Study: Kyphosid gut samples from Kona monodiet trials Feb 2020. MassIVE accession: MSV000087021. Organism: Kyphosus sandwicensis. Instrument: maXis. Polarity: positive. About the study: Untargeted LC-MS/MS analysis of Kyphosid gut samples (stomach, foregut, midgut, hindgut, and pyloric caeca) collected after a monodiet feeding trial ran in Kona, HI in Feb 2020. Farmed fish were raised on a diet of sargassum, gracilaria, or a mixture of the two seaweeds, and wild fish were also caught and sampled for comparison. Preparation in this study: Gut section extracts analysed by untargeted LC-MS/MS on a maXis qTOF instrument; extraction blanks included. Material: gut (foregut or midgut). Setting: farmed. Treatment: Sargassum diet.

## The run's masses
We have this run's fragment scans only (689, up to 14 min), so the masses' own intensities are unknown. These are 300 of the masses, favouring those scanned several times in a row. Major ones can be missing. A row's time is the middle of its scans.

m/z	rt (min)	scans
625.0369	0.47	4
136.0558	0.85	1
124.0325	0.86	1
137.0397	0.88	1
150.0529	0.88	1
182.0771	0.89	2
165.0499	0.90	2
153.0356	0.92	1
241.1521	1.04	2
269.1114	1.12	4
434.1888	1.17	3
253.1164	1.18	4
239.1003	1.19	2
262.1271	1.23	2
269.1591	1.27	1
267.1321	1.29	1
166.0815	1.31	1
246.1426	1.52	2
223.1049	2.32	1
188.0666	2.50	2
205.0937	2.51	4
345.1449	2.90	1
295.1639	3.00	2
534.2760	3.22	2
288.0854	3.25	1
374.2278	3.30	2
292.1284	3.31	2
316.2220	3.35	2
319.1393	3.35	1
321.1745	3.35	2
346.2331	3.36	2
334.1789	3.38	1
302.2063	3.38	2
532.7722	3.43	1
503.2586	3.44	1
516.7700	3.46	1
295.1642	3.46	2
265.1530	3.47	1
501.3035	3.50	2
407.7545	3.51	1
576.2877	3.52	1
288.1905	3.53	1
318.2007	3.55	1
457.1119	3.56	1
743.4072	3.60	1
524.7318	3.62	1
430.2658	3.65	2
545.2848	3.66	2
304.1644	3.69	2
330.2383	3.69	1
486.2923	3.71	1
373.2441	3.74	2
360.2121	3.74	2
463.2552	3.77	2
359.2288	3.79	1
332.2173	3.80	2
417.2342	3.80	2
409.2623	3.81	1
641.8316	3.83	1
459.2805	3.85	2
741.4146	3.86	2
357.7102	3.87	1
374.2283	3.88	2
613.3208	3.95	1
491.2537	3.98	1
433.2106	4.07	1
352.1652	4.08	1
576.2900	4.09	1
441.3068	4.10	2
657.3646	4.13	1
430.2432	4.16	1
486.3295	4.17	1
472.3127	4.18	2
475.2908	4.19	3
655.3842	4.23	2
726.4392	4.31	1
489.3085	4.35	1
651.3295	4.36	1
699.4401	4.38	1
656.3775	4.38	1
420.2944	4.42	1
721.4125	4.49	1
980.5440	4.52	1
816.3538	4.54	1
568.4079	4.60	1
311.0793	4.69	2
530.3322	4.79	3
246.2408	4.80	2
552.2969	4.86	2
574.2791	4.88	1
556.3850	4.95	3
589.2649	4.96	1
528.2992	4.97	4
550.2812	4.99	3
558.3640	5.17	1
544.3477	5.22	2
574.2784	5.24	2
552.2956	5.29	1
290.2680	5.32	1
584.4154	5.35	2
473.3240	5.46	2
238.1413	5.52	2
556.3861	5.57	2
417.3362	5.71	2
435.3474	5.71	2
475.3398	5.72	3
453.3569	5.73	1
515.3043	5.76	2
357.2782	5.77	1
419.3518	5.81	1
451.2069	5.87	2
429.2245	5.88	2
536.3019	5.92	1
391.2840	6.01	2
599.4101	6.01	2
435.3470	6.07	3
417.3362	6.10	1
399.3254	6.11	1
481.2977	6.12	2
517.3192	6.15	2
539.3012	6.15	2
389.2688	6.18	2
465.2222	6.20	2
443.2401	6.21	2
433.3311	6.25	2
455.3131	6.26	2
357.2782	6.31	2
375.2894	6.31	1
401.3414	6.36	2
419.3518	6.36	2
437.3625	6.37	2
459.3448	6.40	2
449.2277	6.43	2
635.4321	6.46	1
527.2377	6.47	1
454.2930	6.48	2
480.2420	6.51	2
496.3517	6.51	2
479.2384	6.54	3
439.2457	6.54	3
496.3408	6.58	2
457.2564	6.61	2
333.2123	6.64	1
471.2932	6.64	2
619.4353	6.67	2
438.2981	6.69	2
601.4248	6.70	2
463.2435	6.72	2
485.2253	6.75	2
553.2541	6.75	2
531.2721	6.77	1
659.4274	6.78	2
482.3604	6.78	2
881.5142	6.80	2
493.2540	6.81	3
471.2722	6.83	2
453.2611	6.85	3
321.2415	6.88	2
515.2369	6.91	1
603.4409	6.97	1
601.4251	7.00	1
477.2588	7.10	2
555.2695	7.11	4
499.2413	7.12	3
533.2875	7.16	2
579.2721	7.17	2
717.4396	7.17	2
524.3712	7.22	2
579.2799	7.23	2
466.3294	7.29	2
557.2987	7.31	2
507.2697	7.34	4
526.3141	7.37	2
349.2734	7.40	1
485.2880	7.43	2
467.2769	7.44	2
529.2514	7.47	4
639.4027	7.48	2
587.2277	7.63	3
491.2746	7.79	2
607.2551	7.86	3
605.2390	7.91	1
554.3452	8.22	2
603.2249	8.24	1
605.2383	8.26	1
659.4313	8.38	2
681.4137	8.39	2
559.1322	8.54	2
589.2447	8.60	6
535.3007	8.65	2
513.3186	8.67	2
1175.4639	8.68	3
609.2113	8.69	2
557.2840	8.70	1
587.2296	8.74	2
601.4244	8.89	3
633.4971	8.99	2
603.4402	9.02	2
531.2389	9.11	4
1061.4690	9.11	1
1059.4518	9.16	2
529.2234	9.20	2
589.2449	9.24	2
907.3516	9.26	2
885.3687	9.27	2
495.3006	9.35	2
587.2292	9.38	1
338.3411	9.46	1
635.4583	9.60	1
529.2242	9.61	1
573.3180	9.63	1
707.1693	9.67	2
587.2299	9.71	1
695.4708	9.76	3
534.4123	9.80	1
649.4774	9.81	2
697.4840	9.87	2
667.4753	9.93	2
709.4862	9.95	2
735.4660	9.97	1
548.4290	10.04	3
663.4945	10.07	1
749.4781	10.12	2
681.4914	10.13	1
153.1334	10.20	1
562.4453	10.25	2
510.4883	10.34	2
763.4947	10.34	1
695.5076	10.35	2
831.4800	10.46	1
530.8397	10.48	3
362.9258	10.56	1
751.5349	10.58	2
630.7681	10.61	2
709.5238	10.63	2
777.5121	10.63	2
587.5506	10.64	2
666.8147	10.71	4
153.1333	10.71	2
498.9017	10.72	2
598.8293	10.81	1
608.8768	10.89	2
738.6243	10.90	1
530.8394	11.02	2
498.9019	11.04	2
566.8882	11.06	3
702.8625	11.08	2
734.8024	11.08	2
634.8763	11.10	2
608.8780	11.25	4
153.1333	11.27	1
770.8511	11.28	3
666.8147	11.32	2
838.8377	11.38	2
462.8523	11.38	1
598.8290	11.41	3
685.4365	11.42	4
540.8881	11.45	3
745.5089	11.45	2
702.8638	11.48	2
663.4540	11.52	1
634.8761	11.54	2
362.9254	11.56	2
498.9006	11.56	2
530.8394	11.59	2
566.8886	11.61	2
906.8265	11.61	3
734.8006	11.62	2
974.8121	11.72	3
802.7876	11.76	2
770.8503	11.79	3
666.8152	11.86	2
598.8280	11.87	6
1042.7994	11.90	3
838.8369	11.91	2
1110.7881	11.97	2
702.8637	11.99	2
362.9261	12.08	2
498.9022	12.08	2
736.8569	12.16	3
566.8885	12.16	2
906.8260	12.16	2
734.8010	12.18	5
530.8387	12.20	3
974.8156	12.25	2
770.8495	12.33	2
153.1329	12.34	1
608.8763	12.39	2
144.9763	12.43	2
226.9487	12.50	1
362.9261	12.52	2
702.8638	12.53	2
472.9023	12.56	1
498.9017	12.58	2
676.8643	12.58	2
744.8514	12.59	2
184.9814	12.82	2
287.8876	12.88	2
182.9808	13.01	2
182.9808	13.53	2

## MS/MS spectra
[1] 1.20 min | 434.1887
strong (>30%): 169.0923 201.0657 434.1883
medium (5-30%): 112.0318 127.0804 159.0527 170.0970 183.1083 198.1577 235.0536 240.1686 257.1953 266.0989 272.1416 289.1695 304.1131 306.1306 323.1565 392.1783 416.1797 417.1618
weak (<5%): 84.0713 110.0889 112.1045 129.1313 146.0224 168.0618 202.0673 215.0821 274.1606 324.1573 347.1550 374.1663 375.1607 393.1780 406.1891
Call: C17H32N5O4S2+; most likely C17H31N5O4S2 as [M+H]+. No structure assigned. A better scan would help confirm this. Confidence 0.74.
Peak formulas, by exact mass:
168.0618 C4H14N3S2+
183.1083 C4H15N4O4+
235.0536 C11H11N2O2S+
266.0989 C9H20N3O2S2+ (loss of C8H12N2O2)
272.1416 C12H22N3O2S+ (loss of C5H10N2O2S)
289.1695 C12H25N4O2S+ (loss of C5H7NO2S)
306.1306 C12H24N3O2S2+ (loss of C5H8N2O2)
323.1565 C12H27N4O2S2+ (loss of C5H5NO2)
347.1550 C17H23N4O2S+
374.1663 C15H28N5O2S2+ (loss of C2H4O2)
392.1783 C15H30N5O3S2+ (loss of C2H2O)
416.1797 C17H30N5O3S2+ (loss of H2O)
417.1618 C17H29N4O4S2+ (loss of NH3)
434.1883 precursor

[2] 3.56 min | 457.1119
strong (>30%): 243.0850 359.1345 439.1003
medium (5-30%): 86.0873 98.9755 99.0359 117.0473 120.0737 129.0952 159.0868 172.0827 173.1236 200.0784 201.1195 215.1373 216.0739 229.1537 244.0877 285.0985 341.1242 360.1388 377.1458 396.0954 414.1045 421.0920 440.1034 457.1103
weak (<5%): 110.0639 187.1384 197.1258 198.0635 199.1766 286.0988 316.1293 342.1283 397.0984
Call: Likely flavin mononucleotide, Cc1cc2nc3c(O)nc(=O)nc-3n(CC(O)C(O)C(O)COP(=O)(O)O)c2cc1C (C17H21N4O9P, [M+H]+). Confidence 0.82. Likely class: Pteridines and derivatives.
Chance of each structure for C17H21N4O9P [M+H]+:
flavin mononucleotide, Cc1cc2nc3c(O)nc(=O)nc-3n(CC(O)C(O)C(O)COP(=O)(O)O)c2cc1C (82%)
Cc1cc2nc3c(=O)[nH]c(=O)nc-3n(CC(O)C(OP(=O)(O)O)C(O)CO)c2cc1C (3%)
not listed (15%)
Peak formulas, by exact mass:
159.0868 C5H11N4O2+
198.0635 C4H13N3O4P+
200.0784 C4H15N3O4P+
216.0739 C4H15N3O5P+
243.0850 C5H16N4O5P+
316.1293 C16H18N3O4+ (loss of CH4NO5P)
359.1345 C17H19N4O5+ (piece *CC(O)C(O)C(O)Cn1c2nc(=O)nc(O)c-2nc2cc(C)c(C)cc21)
377.1458 C17H21N4O6+ (loss of HPO3)
396.0954 C16H19N3O7P+ (loss of CH3NO2)
414.1045 C16H21N3O8P+ (loss of HNCO)
421.0920 C17H18N4O7P+ (loss of 2 H2O)
439.1003 C17H20N4O8P+ (loss of H2O)
457.1103 precursor

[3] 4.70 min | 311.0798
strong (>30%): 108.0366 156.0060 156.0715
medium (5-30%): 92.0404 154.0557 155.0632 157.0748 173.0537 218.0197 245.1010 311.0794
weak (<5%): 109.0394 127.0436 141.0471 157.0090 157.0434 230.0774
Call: [M+H]+ of C12H14N4O4S; probably Sulfadimethoxine, COc1cc(NS(=O)(=O)c2ccc(N)cc2)nc(OC)n1 or a near isomer. Confidence 0.73.
Chance of each structure for C12H14N4O4S [M+H]+:
Sulfadimethoxine, COc1cc(NS(=O)(=O)c2ccc(N)cc2)nc(OC)n1 (24%)
Sulfadoxine, COc1ncnc(NS(=O)(=O)c2ccc(N)cc2)c1OC (11%)
sulphamoprine, COc1cc(OC)nc(NS(=O)(=O)c2ccc(N)cc2)n1 (3%)
not listed (62%)
Peak formulas, by exact mass:
141.0471 C6H9N2S+ (loss of C6H6N2O4)
155.0632 C7H11N2S+ (loss of C5H4N2O4)
311.0794 precursor

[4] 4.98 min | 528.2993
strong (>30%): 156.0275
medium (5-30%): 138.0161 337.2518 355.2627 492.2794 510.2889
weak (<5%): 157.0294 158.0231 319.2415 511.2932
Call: C27H46NO7S+; most likely C27H45NO7S as [M+H]+. No structure assigned. Confidence 0.93. Likely class: Steroids and steroid derivatives.
Chance of each structure for C27H45NO7S [M+H]+:
CC(CCC(=O)NC(CO)CS(=O)(=O)O)C1CCC2C3C(=O)CC4CC(O)CCC4(C)C3CCC12C (in silico) (20%)
not listed (80%)
Peak formulas, by exact mass:
337.2518 C24H33O+
355.2627 C24H35O2+
492.2794 C27H42NO5S+ (loss of 2 H2O)
510.2889 C27H44NO6S+ (loss of H2O)

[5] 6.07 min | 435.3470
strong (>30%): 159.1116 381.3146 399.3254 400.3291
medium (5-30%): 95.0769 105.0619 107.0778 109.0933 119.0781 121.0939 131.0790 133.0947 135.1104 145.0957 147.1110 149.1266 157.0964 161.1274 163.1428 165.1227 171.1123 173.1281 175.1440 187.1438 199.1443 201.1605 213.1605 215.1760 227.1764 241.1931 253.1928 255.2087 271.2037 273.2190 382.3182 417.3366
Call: C27H47O4+; most likely C27H46O4 as [M+H]+. No structure assigned. Some main peaks are unassigned, so the spectrum may be mixed.

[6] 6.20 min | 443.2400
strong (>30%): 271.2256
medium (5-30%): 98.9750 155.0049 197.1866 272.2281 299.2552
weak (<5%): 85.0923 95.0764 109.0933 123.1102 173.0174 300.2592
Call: A weak lead: LPG 13:0, C19H39O9P, [M+H]+. Another ion of the same compound would help confirm this. Confidence 0.86.
Peak formulas, by exact mass:
271.2256 C16H31O3+ (loss of C3H9O6P)

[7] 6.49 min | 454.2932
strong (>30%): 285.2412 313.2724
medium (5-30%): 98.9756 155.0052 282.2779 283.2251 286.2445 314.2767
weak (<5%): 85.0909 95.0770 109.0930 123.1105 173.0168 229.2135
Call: [M+H]+ of LPE 16:0, C21H44NO7P (rule-based lipid annotation).
Peak formulas, by exact mass:
282.2779 C18H36NO+ (loss of C3H9O6P)
285.2412 C17H33O3+ (loss of C4H12NO4P)
313.2724 C19H37O3+ (loss of C2H8NO4P)

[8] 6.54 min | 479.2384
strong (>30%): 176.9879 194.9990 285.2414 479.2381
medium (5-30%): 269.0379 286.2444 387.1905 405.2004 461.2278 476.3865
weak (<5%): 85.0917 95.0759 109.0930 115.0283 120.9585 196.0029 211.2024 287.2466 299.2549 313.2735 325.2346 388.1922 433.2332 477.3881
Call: Probably LPG 14:0, C20H41O9P, as [M+Na]+.

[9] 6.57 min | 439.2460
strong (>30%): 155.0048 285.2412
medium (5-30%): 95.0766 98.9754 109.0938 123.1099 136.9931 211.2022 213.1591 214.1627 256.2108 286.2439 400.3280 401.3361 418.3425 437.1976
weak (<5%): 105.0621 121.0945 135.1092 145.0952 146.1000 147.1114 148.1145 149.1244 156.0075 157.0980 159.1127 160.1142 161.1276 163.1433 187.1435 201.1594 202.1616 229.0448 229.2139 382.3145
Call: A weak lead: LPG 14:0, C20H41O9P, [M+H-H2O]+. Confidence 0.69.
Peak formulas, by exact mass:
285.2412 C17H33O3+ (loss of C3H7O5P)

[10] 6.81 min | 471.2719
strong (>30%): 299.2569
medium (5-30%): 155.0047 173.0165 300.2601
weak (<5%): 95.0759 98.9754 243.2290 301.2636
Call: Probably LPG 15:0, C21H43O9P, as [M+H]+. Another ion of the same compound would help confirm this. Confidence 0.87.
Peak formulas, by exact mass:
299.2569 C18H35O3+ (loss of C3H9O6P)

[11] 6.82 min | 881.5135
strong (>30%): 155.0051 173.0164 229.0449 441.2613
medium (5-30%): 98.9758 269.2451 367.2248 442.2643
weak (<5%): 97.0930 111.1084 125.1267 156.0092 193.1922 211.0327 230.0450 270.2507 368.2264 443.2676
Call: A weak lead: LPG O-14:1, C20H41O8P, [2M+H]+. Another ion of the same compound would help confirm this. Confidence 0.54.

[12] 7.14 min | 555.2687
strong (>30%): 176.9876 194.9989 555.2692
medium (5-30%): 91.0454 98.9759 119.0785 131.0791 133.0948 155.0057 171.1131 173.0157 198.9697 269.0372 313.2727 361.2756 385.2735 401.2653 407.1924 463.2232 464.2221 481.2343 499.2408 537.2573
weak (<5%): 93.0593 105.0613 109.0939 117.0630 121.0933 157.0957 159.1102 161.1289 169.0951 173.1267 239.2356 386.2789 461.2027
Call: Probably LPG 20:4, C26H45O9P, as [M+Na]+. Confidence 0.84.
Peak formulas, by exact mass:
239.2356 C16H31O+
313.2727 C19H37O3+
361.2756 C23H37O3+ (loss of C3H8NaO6P)
499.2408 C23H41NaO8P+ (loss of C3H4O)
537.2573 C26H43NaO8P+ (loss of H2O)
555.2692 precursor

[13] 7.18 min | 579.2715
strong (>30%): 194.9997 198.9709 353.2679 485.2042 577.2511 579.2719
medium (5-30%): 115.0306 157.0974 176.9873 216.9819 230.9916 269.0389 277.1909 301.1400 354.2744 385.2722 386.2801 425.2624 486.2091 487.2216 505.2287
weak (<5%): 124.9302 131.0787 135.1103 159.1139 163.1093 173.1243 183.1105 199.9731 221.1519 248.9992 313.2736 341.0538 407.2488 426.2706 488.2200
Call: A weak lead: LPG 22:6, C28H45O9P, [M+Na]+. A better scan would help confirm this. Confidence 0.65.
Peak formulas, by exact mass:
313.2736 C19H37O3+
487.2216 C25H37NaO6P+ (loss of C3H8O3)
579.2719 precursor

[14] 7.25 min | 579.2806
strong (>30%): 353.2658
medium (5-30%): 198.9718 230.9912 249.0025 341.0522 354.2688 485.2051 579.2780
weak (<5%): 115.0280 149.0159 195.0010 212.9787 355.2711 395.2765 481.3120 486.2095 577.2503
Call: Probably SQMG 16:0, C25H48O11S, as [M+Na]+. Confidence 0.73.
Peak formulas, by exact mass:
353.2658 C19H38NaO4+
395.2765 C21H40NaO5+ (loss of C4H8O6S)
579.2780 precursor

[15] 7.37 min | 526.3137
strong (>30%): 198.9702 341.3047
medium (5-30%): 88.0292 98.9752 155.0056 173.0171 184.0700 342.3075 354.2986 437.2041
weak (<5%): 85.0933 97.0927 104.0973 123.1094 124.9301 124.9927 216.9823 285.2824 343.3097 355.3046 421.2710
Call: Probably LPS 18:0, C24H48NO9P, as [M+H]+. A better scan would help confirm this. Confidence 0.83.
Peak formulas, by exact mass:
341.3047 C21H41O3+ (loss of C3H8NO6P)
354.2986 C21H40NO3+ (loss of C3H9O6P)
421.2710 C21H42O6P+ (loss of C3H7NO3)

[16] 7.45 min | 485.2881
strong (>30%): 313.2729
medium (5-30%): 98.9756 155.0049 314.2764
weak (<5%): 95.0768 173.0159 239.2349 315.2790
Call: LPG 16:0, C22H45O9P, [M+H]+ (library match). (lysophosphatidylglycerol).
Peak formulas, by exact mass:
313.2729 C19H37O3+ (loss of C3H9O6P)

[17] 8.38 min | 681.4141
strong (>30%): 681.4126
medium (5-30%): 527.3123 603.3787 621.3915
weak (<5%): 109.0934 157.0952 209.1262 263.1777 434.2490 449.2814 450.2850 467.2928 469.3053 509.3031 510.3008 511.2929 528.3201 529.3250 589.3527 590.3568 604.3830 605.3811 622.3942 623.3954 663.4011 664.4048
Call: Likely Fucoxanthin, CC(=O)OC1CC(C)(C)C(=C=CC(C)=CC=CC(C)=CC=CC=C(C)C=CC=C(C)C(=O)CC23OC2(C)CC(O)CC3(C)C)C(C)(O)C1 (C42H58O6, [M+Na]+). Confidence 0.80. Likely class: Prenol lipids.
Chance of each structure for C42H58O6 [M+Na]+:
Fucoxanthin, CC(=O)OC1CC(C)(C)C(=C=CC(C)=CC=CC(C)=CC=CC=C(C)C=CC=C(C)C(=O)CC23OC2(C)CC(O)CC3(C)C)C(C)(O)C1 (80%)
CC(=O)OC1CC(C)(C)C2(C=CC(C)=CC=CC(C)=CC=CC=C(C)C=CC=C(C)C(=O)CC34OC3(C)CC(O)CC4(C)C)OC2(C)C1 (3%)
not listed (17%)
Peak formulas, by exact mass:
449.2814 C31H38NaO+
469.3053 C31H42NaO2+
527.3123 C33H44NaO4+ (loss of C9H14O2)
528.3201 C33H45NaO4+•
603.3787 C40H52NaO3+ (loss of C2H6O3)
621.3915 C40H54NaO4+ (loss of C2H4O2)
663.4011 C42H56NaO5+ (loss of H2O)
681.4126 precursor

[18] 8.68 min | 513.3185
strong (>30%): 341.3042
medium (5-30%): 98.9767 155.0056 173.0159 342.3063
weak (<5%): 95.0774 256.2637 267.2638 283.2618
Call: Probably LPG 18:0, C24H49O9P, as [M+H]+. Confidence 0.75.
Peak formulas, by exact mass:
341.3042 C21H41O3+ (loss of C3H9O6P)

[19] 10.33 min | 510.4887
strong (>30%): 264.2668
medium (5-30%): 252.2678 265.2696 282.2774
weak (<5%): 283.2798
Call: ceramide; Cer 18:1;O2/14:0; C32H63NO3; [M+H]+.
Peak formulas, by exact mass:
252.2678 C17H34N+

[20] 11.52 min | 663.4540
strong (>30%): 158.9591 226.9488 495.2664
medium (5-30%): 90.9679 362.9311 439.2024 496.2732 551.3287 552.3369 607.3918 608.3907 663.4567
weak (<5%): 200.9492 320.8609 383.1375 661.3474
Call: Tentatively Tris(2,4-di-tert-butylphenyl)phosphate, CC(C)(C)c1ccc(OP(=O)(Oc2ccc(C(C)(C)C)cc2C(C)(C)C)Oc2ccc(C(C)(C)C)cc2C(C)(C)C)c(C(C)(C)C)c1 (C42H63O4P, [M+H]+). Some main peaks are unassigned, so the spectrum may be mixed.

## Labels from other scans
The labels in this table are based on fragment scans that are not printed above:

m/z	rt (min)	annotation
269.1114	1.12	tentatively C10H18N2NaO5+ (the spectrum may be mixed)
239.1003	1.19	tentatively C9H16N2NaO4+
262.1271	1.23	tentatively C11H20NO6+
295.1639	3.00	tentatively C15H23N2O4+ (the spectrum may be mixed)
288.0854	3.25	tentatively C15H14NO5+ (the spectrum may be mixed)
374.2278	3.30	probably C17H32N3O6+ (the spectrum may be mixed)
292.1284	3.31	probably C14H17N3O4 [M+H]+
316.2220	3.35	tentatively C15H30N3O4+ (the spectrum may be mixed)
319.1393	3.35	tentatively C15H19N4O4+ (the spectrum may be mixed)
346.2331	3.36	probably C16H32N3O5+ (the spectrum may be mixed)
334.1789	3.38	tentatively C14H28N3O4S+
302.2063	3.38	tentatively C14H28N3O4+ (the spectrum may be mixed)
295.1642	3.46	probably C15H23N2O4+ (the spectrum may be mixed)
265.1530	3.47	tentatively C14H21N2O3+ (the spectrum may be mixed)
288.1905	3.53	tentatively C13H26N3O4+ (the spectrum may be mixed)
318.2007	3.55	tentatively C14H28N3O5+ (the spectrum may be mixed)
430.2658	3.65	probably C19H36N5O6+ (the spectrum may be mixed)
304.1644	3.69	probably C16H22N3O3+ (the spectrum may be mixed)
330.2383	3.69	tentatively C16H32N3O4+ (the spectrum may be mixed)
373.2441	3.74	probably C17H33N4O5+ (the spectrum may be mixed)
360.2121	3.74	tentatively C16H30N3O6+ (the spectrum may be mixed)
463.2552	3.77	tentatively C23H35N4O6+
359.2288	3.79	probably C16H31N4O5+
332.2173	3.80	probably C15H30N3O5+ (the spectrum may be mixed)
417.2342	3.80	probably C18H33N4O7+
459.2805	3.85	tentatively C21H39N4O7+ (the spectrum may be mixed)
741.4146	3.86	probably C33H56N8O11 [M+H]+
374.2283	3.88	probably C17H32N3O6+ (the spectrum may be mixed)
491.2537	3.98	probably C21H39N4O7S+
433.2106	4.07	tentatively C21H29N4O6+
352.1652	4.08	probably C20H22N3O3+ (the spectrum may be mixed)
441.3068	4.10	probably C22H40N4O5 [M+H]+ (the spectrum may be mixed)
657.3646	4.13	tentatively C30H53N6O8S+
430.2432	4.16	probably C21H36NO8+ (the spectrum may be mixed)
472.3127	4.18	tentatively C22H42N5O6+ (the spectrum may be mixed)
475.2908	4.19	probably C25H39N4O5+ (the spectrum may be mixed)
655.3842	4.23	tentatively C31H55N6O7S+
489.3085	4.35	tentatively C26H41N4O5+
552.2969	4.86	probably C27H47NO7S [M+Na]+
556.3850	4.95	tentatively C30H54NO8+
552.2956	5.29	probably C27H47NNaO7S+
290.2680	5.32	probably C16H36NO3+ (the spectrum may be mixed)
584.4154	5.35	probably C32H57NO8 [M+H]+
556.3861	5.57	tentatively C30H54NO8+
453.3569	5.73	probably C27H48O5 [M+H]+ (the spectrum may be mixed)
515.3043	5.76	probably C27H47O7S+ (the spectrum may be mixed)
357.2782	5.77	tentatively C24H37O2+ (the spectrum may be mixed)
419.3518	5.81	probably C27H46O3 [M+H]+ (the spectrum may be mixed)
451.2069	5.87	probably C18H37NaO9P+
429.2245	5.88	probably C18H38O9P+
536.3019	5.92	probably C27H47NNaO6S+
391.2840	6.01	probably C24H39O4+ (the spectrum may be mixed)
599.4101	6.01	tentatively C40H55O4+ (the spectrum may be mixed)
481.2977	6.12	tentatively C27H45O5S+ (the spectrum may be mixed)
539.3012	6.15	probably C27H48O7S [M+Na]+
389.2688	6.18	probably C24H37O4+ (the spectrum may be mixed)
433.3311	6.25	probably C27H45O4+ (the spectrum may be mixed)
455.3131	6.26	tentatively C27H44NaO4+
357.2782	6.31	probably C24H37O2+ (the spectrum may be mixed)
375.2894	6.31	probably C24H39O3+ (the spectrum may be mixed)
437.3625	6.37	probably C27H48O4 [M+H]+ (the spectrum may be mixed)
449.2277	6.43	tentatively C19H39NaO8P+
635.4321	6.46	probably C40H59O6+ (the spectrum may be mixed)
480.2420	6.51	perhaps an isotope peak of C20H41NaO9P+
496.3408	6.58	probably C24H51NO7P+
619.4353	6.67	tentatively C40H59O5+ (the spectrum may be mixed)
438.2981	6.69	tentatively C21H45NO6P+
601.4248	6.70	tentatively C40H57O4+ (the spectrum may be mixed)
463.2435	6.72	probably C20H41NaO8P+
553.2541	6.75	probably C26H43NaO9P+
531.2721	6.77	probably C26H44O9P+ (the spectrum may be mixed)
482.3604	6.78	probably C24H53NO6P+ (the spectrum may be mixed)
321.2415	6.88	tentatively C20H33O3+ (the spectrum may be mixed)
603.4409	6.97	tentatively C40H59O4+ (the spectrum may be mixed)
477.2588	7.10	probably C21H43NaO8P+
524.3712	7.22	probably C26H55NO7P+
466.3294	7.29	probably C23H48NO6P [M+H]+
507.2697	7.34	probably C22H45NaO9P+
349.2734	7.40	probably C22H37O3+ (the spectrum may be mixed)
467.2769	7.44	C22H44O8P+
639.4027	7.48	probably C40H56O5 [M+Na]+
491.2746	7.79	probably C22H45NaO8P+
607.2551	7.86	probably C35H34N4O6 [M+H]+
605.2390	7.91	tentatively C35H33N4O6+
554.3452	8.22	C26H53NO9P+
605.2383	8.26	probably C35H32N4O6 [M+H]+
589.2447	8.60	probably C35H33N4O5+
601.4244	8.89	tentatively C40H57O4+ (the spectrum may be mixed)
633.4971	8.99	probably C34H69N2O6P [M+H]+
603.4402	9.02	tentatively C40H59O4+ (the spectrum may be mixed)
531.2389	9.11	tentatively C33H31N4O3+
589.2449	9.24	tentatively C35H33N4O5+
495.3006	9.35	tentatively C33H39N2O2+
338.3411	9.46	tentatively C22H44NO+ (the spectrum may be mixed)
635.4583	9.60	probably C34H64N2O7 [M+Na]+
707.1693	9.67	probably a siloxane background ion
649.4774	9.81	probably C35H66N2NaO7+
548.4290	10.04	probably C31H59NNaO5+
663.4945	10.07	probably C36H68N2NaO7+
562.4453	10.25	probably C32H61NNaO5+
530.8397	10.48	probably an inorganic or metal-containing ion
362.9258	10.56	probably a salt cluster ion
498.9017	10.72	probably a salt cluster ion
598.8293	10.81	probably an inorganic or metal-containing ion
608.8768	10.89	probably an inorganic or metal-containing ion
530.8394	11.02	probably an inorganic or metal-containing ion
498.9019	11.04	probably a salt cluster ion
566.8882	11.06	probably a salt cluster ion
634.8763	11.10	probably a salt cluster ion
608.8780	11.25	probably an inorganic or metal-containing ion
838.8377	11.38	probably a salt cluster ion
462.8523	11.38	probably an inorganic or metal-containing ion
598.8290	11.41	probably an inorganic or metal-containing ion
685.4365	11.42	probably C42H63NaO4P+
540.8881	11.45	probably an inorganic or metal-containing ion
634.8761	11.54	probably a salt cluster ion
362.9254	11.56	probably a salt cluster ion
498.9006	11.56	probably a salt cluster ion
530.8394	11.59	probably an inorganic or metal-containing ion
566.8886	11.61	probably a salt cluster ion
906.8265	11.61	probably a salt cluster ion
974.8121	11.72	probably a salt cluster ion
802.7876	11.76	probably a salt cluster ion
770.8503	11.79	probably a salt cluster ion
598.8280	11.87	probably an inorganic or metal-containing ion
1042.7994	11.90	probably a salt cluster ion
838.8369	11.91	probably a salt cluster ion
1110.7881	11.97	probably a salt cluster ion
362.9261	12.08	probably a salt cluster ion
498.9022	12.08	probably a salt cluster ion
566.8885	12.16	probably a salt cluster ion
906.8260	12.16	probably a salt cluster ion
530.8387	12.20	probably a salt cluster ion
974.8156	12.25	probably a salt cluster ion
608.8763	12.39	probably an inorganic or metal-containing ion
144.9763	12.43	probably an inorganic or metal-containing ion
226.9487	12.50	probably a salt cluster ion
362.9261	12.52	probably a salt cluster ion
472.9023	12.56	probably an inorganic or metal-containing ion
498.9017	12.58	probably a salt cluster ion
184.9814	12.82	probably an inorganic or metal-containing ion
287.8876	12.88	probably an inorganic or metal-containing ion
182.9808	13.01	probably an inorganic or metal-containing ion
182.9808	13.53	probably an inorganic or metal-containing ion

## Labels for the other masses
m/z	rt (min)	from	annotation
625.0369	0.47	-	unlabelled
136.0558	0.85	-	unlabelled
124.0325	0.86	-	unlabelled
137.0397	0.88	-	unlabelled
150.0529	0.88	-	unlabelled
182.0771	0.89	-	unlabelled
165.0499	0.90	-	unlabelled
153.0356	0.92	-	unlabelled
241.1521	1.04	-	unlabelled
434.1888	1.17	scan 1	probably C17H31N5O4S2 [M+H]+
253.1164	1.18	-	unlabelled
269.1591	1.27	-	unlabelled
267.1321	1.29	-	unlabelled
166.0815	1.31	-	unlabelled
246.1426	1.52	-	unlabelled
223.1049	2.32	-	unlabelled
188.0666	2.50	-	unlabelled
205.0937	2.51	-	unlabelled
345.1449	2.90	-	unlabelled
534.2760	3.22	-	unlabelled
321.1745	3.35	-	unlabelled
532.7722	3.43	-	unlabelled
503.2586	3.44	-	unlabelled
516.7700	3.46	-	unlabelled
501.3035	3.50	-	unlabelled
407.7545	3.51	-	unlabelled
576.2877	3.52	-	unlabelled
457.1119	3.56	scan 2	likely flavin mononucleotide, C17H21N4O9P [M+H]+
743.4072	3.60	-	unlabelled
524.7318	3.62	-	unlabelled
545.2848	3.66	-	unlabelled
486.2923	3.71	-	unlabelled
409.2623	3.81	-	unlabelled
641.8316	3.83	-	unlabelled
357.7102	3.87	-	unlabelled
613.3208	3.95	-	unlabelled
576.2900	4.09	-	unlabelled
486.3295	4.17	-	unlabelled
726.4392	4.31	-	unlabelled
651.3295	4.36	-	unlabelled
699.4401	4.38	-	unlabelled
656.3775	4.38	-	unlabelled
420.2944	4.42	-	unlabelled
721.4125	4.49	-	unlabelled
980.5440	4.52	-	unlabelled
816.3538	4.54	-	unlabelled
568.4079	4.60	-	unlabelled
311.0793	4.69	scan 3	likely Sulfadimethoxine or an isomer, C12H14N4O4S [M+H]+, often an added standard
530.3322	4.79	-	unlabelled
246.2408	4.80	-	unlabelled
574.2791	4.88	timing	probably [M+2Na-H]+ of the molecule that gives 552.2969 (C27H47NO7S)
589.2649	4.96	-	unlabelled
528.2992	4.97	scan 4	probably C27H45NO7S [M+H]+
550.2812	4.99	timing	probably [M+Na]+ of the molecule that gives 528.2992 (C27H45NO7S)
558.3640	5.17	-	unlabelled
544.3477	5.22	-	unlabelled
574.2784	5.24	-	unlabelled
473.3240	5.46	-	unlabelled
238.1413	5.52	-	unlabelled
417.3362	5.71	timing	probably [M+H-2H2O]+ of the molecule that gives 453.3569 (C27H48O5)
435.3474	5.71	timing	probably [M+H-H2O]+ of the molecule that gives 453.3569 (C27H48O5)
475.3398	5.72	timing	probably [M+Na]+ of the molecule that gives 453.3569 (C27H48O5)
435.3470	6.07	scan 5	probably C27H46O4 [M+H]+ (the spectrum may be mixed)
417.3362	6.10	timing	probably [M+H-H2O]+ of the molecule that gives 435.3470 (C27H46O4)
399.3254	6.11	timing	probably [M+H-2H2O]+ of the molecule that gives 435.3470 (C27H46O4)
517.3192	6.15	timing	probably [M+H]+ of the molecule that gives 539.3012 (C27H48O7S)
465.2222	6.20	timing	probably [M+Na]+ of the molecule that gives 443.2401 (tentatively LPG 13:0)
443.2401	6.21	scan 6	tentatively LPG 13:0, C19H39O9P [M+H]+
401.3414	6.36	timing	probably [M+H-2H2O]+ of the molecule that gives 437.3625 (C27H48O4)
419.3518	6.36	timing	probably [M+H-H2O]+ of the molecule that gives 437.3625 (C27H48O4)
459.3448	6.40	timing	probably [M+Na]+ of the molecule that gives 437.3625 (C27H48O4)
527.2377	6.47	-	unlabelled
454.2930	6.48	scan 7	LPE 16:0, C21H44NO7P [M+H]+
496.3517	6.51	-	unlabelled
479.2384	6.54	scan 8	likely LPG 14:0, C20H41O9P [M+Na]+
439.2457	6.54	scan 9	tentatively LPG 14:0, C20H41O9P [M+H-H2O]+
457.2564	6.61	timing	probably [M+H]+ of the molecule that gives 479.2384 (likely LPG 14:0)
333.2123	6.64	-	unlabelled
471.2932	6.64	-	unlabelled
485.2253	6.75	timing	probably [M+2Na-H]+ of the molecule that gives 881.5142 (tentatively LPG O-14:1)
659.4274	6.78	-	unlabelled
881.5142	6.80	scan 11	tentatively LPG O-14:1, C20H41O8P [2M+H]+
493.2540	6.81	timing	probably [M+Na]+ of the molecule that gives 471.2722 (likely LPG 15:0)
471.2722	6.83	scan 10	likely LPG 15:0, C21H43O9P [M+H]+
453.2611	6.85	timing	probably [M+H-H2O]+ of the molecule that gives 471.2722 (likely LPG 15:0)
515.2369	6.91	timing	probably [M+2Na-H]+ of the molecule that gives 471.2722 (likely LPG 15:0)
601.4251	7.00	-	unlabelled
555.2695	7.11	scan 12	likely LPG 20:4, C26H45O9P [M+Na]+
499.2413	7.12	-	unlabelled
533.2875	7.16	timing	probably [M+H]+ of the molecule that gives 555.2695 (likely LPG 20:4)
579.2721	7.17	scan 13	tentatively LPG 22:6, C28H45O9P [M+Na]+
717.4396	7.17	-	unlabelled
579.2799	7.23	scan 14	likely SQMG 16:0, C25H48O11S [M+Na]+
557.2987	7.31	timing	probably [M+H]+ of the molecule that gives 579.2799 (likely SQMG 16:0)
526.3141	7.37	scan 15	likely LPS 18:0, C24H48NO9P [M+H]+
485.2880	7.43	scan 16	putatively LPG 16:0, C22H45O9P [M+H]+
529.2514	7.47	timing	probably [M+2Na-H]+ of the molecule that gives 485.2880 (putatively LPG 16:0)
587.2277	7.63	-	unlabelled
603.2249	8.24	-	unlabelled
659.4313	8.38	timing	probably [M+H]+ of the molecule that gives 681.4137 (likely Fucoxanthin)
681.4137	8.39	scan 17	likely Fucoxanthin, C42H58O6 [M+Na]+
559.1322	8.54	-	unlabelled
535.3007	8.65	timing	probably [M+Na]+ of the molecule that gives 513.3186 (likely LPG 18:0)
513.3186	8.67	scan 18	likely LPG 18:0, C24H49O9P [M+H]+
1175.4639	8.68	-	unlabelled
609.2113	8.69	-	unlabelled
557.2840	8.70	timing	probably [M+2Na-H]+ of the molecule that gives 513.3186 (likely LPG 18:0)
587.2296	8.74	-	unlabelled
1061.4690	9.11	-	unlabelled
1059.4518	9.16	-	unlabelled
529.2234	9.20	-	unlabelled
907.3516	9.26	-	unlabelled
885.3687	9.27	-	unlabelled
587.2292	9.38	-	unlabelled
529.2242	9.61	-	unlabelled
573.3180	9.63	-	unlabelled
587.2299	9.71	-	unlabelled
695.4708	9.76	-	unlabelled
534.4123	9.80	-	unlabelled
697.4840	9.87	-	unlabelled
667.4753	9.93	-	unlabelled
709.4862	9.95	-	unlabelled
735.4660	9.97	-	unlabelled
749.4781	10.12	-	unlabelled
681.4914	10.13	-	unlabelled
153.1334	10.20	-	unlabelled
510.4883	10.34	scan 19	Cer 18:1;O2/14:0, C32H63NO3 [M+H]+
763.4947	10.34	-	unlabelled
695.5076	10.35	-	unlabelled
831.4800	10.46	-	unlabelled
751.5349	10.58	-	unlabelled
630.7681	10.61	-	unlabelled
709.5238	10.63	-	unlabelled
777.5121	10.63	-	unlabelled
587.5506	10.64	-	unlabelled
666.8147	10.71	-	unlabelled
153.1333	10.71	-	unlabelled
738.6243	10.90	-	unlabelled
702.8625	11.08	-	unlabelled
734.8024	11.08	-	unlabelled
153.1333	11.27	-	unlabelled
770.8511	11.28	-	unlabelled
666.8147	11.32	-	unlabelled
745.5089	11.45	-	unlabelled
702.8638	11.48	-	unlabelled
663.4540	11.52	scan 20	tentatively Tris(2,4-di-tert-butylphenyl)phosphate, C42H63O4P [M+H]+ (the spectrum may be mixed), usually a lab contaminant
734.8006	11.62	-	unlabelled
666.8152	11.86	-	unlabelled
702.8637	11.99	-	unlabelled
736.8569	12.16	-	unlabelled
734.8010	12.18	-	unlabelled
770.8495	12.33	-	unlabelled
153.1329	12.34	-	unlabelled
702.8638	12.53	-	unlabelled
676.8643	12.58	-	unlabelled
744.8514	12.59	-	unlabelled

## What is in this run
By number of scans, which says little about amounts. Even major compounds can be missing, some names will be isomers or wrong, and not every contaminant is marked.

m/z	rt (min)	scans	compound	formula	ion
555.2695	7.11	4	likely LPG 20:4	C26H45O9P	[M+Na]+
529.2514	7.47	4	putatively LPG 16:0	C22H45O9P	probably [M+2Na-H]+
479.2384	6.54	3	likely LPG 14:0	C20H41O9P	[M+Na]+
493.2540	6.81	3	likely LPG 15:0	C21H43O9P	probably [M+Na]+
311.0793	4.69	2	likely Sulfadimethoxine or an isomer, often an added standard	C12H14N4O4S	[M+H]+
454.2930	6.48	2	LPE 16:0	C21H44NO7P	[M+H]+
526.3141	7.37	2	likely LPS 18:0	C24H48NO9P	[M+H]+
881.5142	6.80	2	tentatively LPG O-14:1	C20H41O8P	[2M+H]+
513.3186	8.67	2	likely LPG 18:0	C24H49O9P	[M+H]+
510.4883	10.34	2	Cer 18:1;O2/14:0	C32H63NO3	[M+H]+
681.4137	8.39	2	likely Fucoxanthin	C42H58O6	[M+Na]+
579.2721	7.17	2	tentatively LPG 22:6	C28H45O9P	[M+Na]+
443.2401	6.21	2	tentatively LPG 13:0	C19H39O9P	[M+H]+
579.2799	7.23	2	likely SQMG 16:0	C25H48O11S	[M+Na]+
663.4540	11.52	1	tentatively Tris(2,4-di-tert-butylphenyl)phosphate (the spectrum may be mixed), usually a lab contaminant	C42H63O4P	[M+H]+
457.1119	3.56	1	likely flavin mononucleotide	C17H21N4O9P	[M+H]+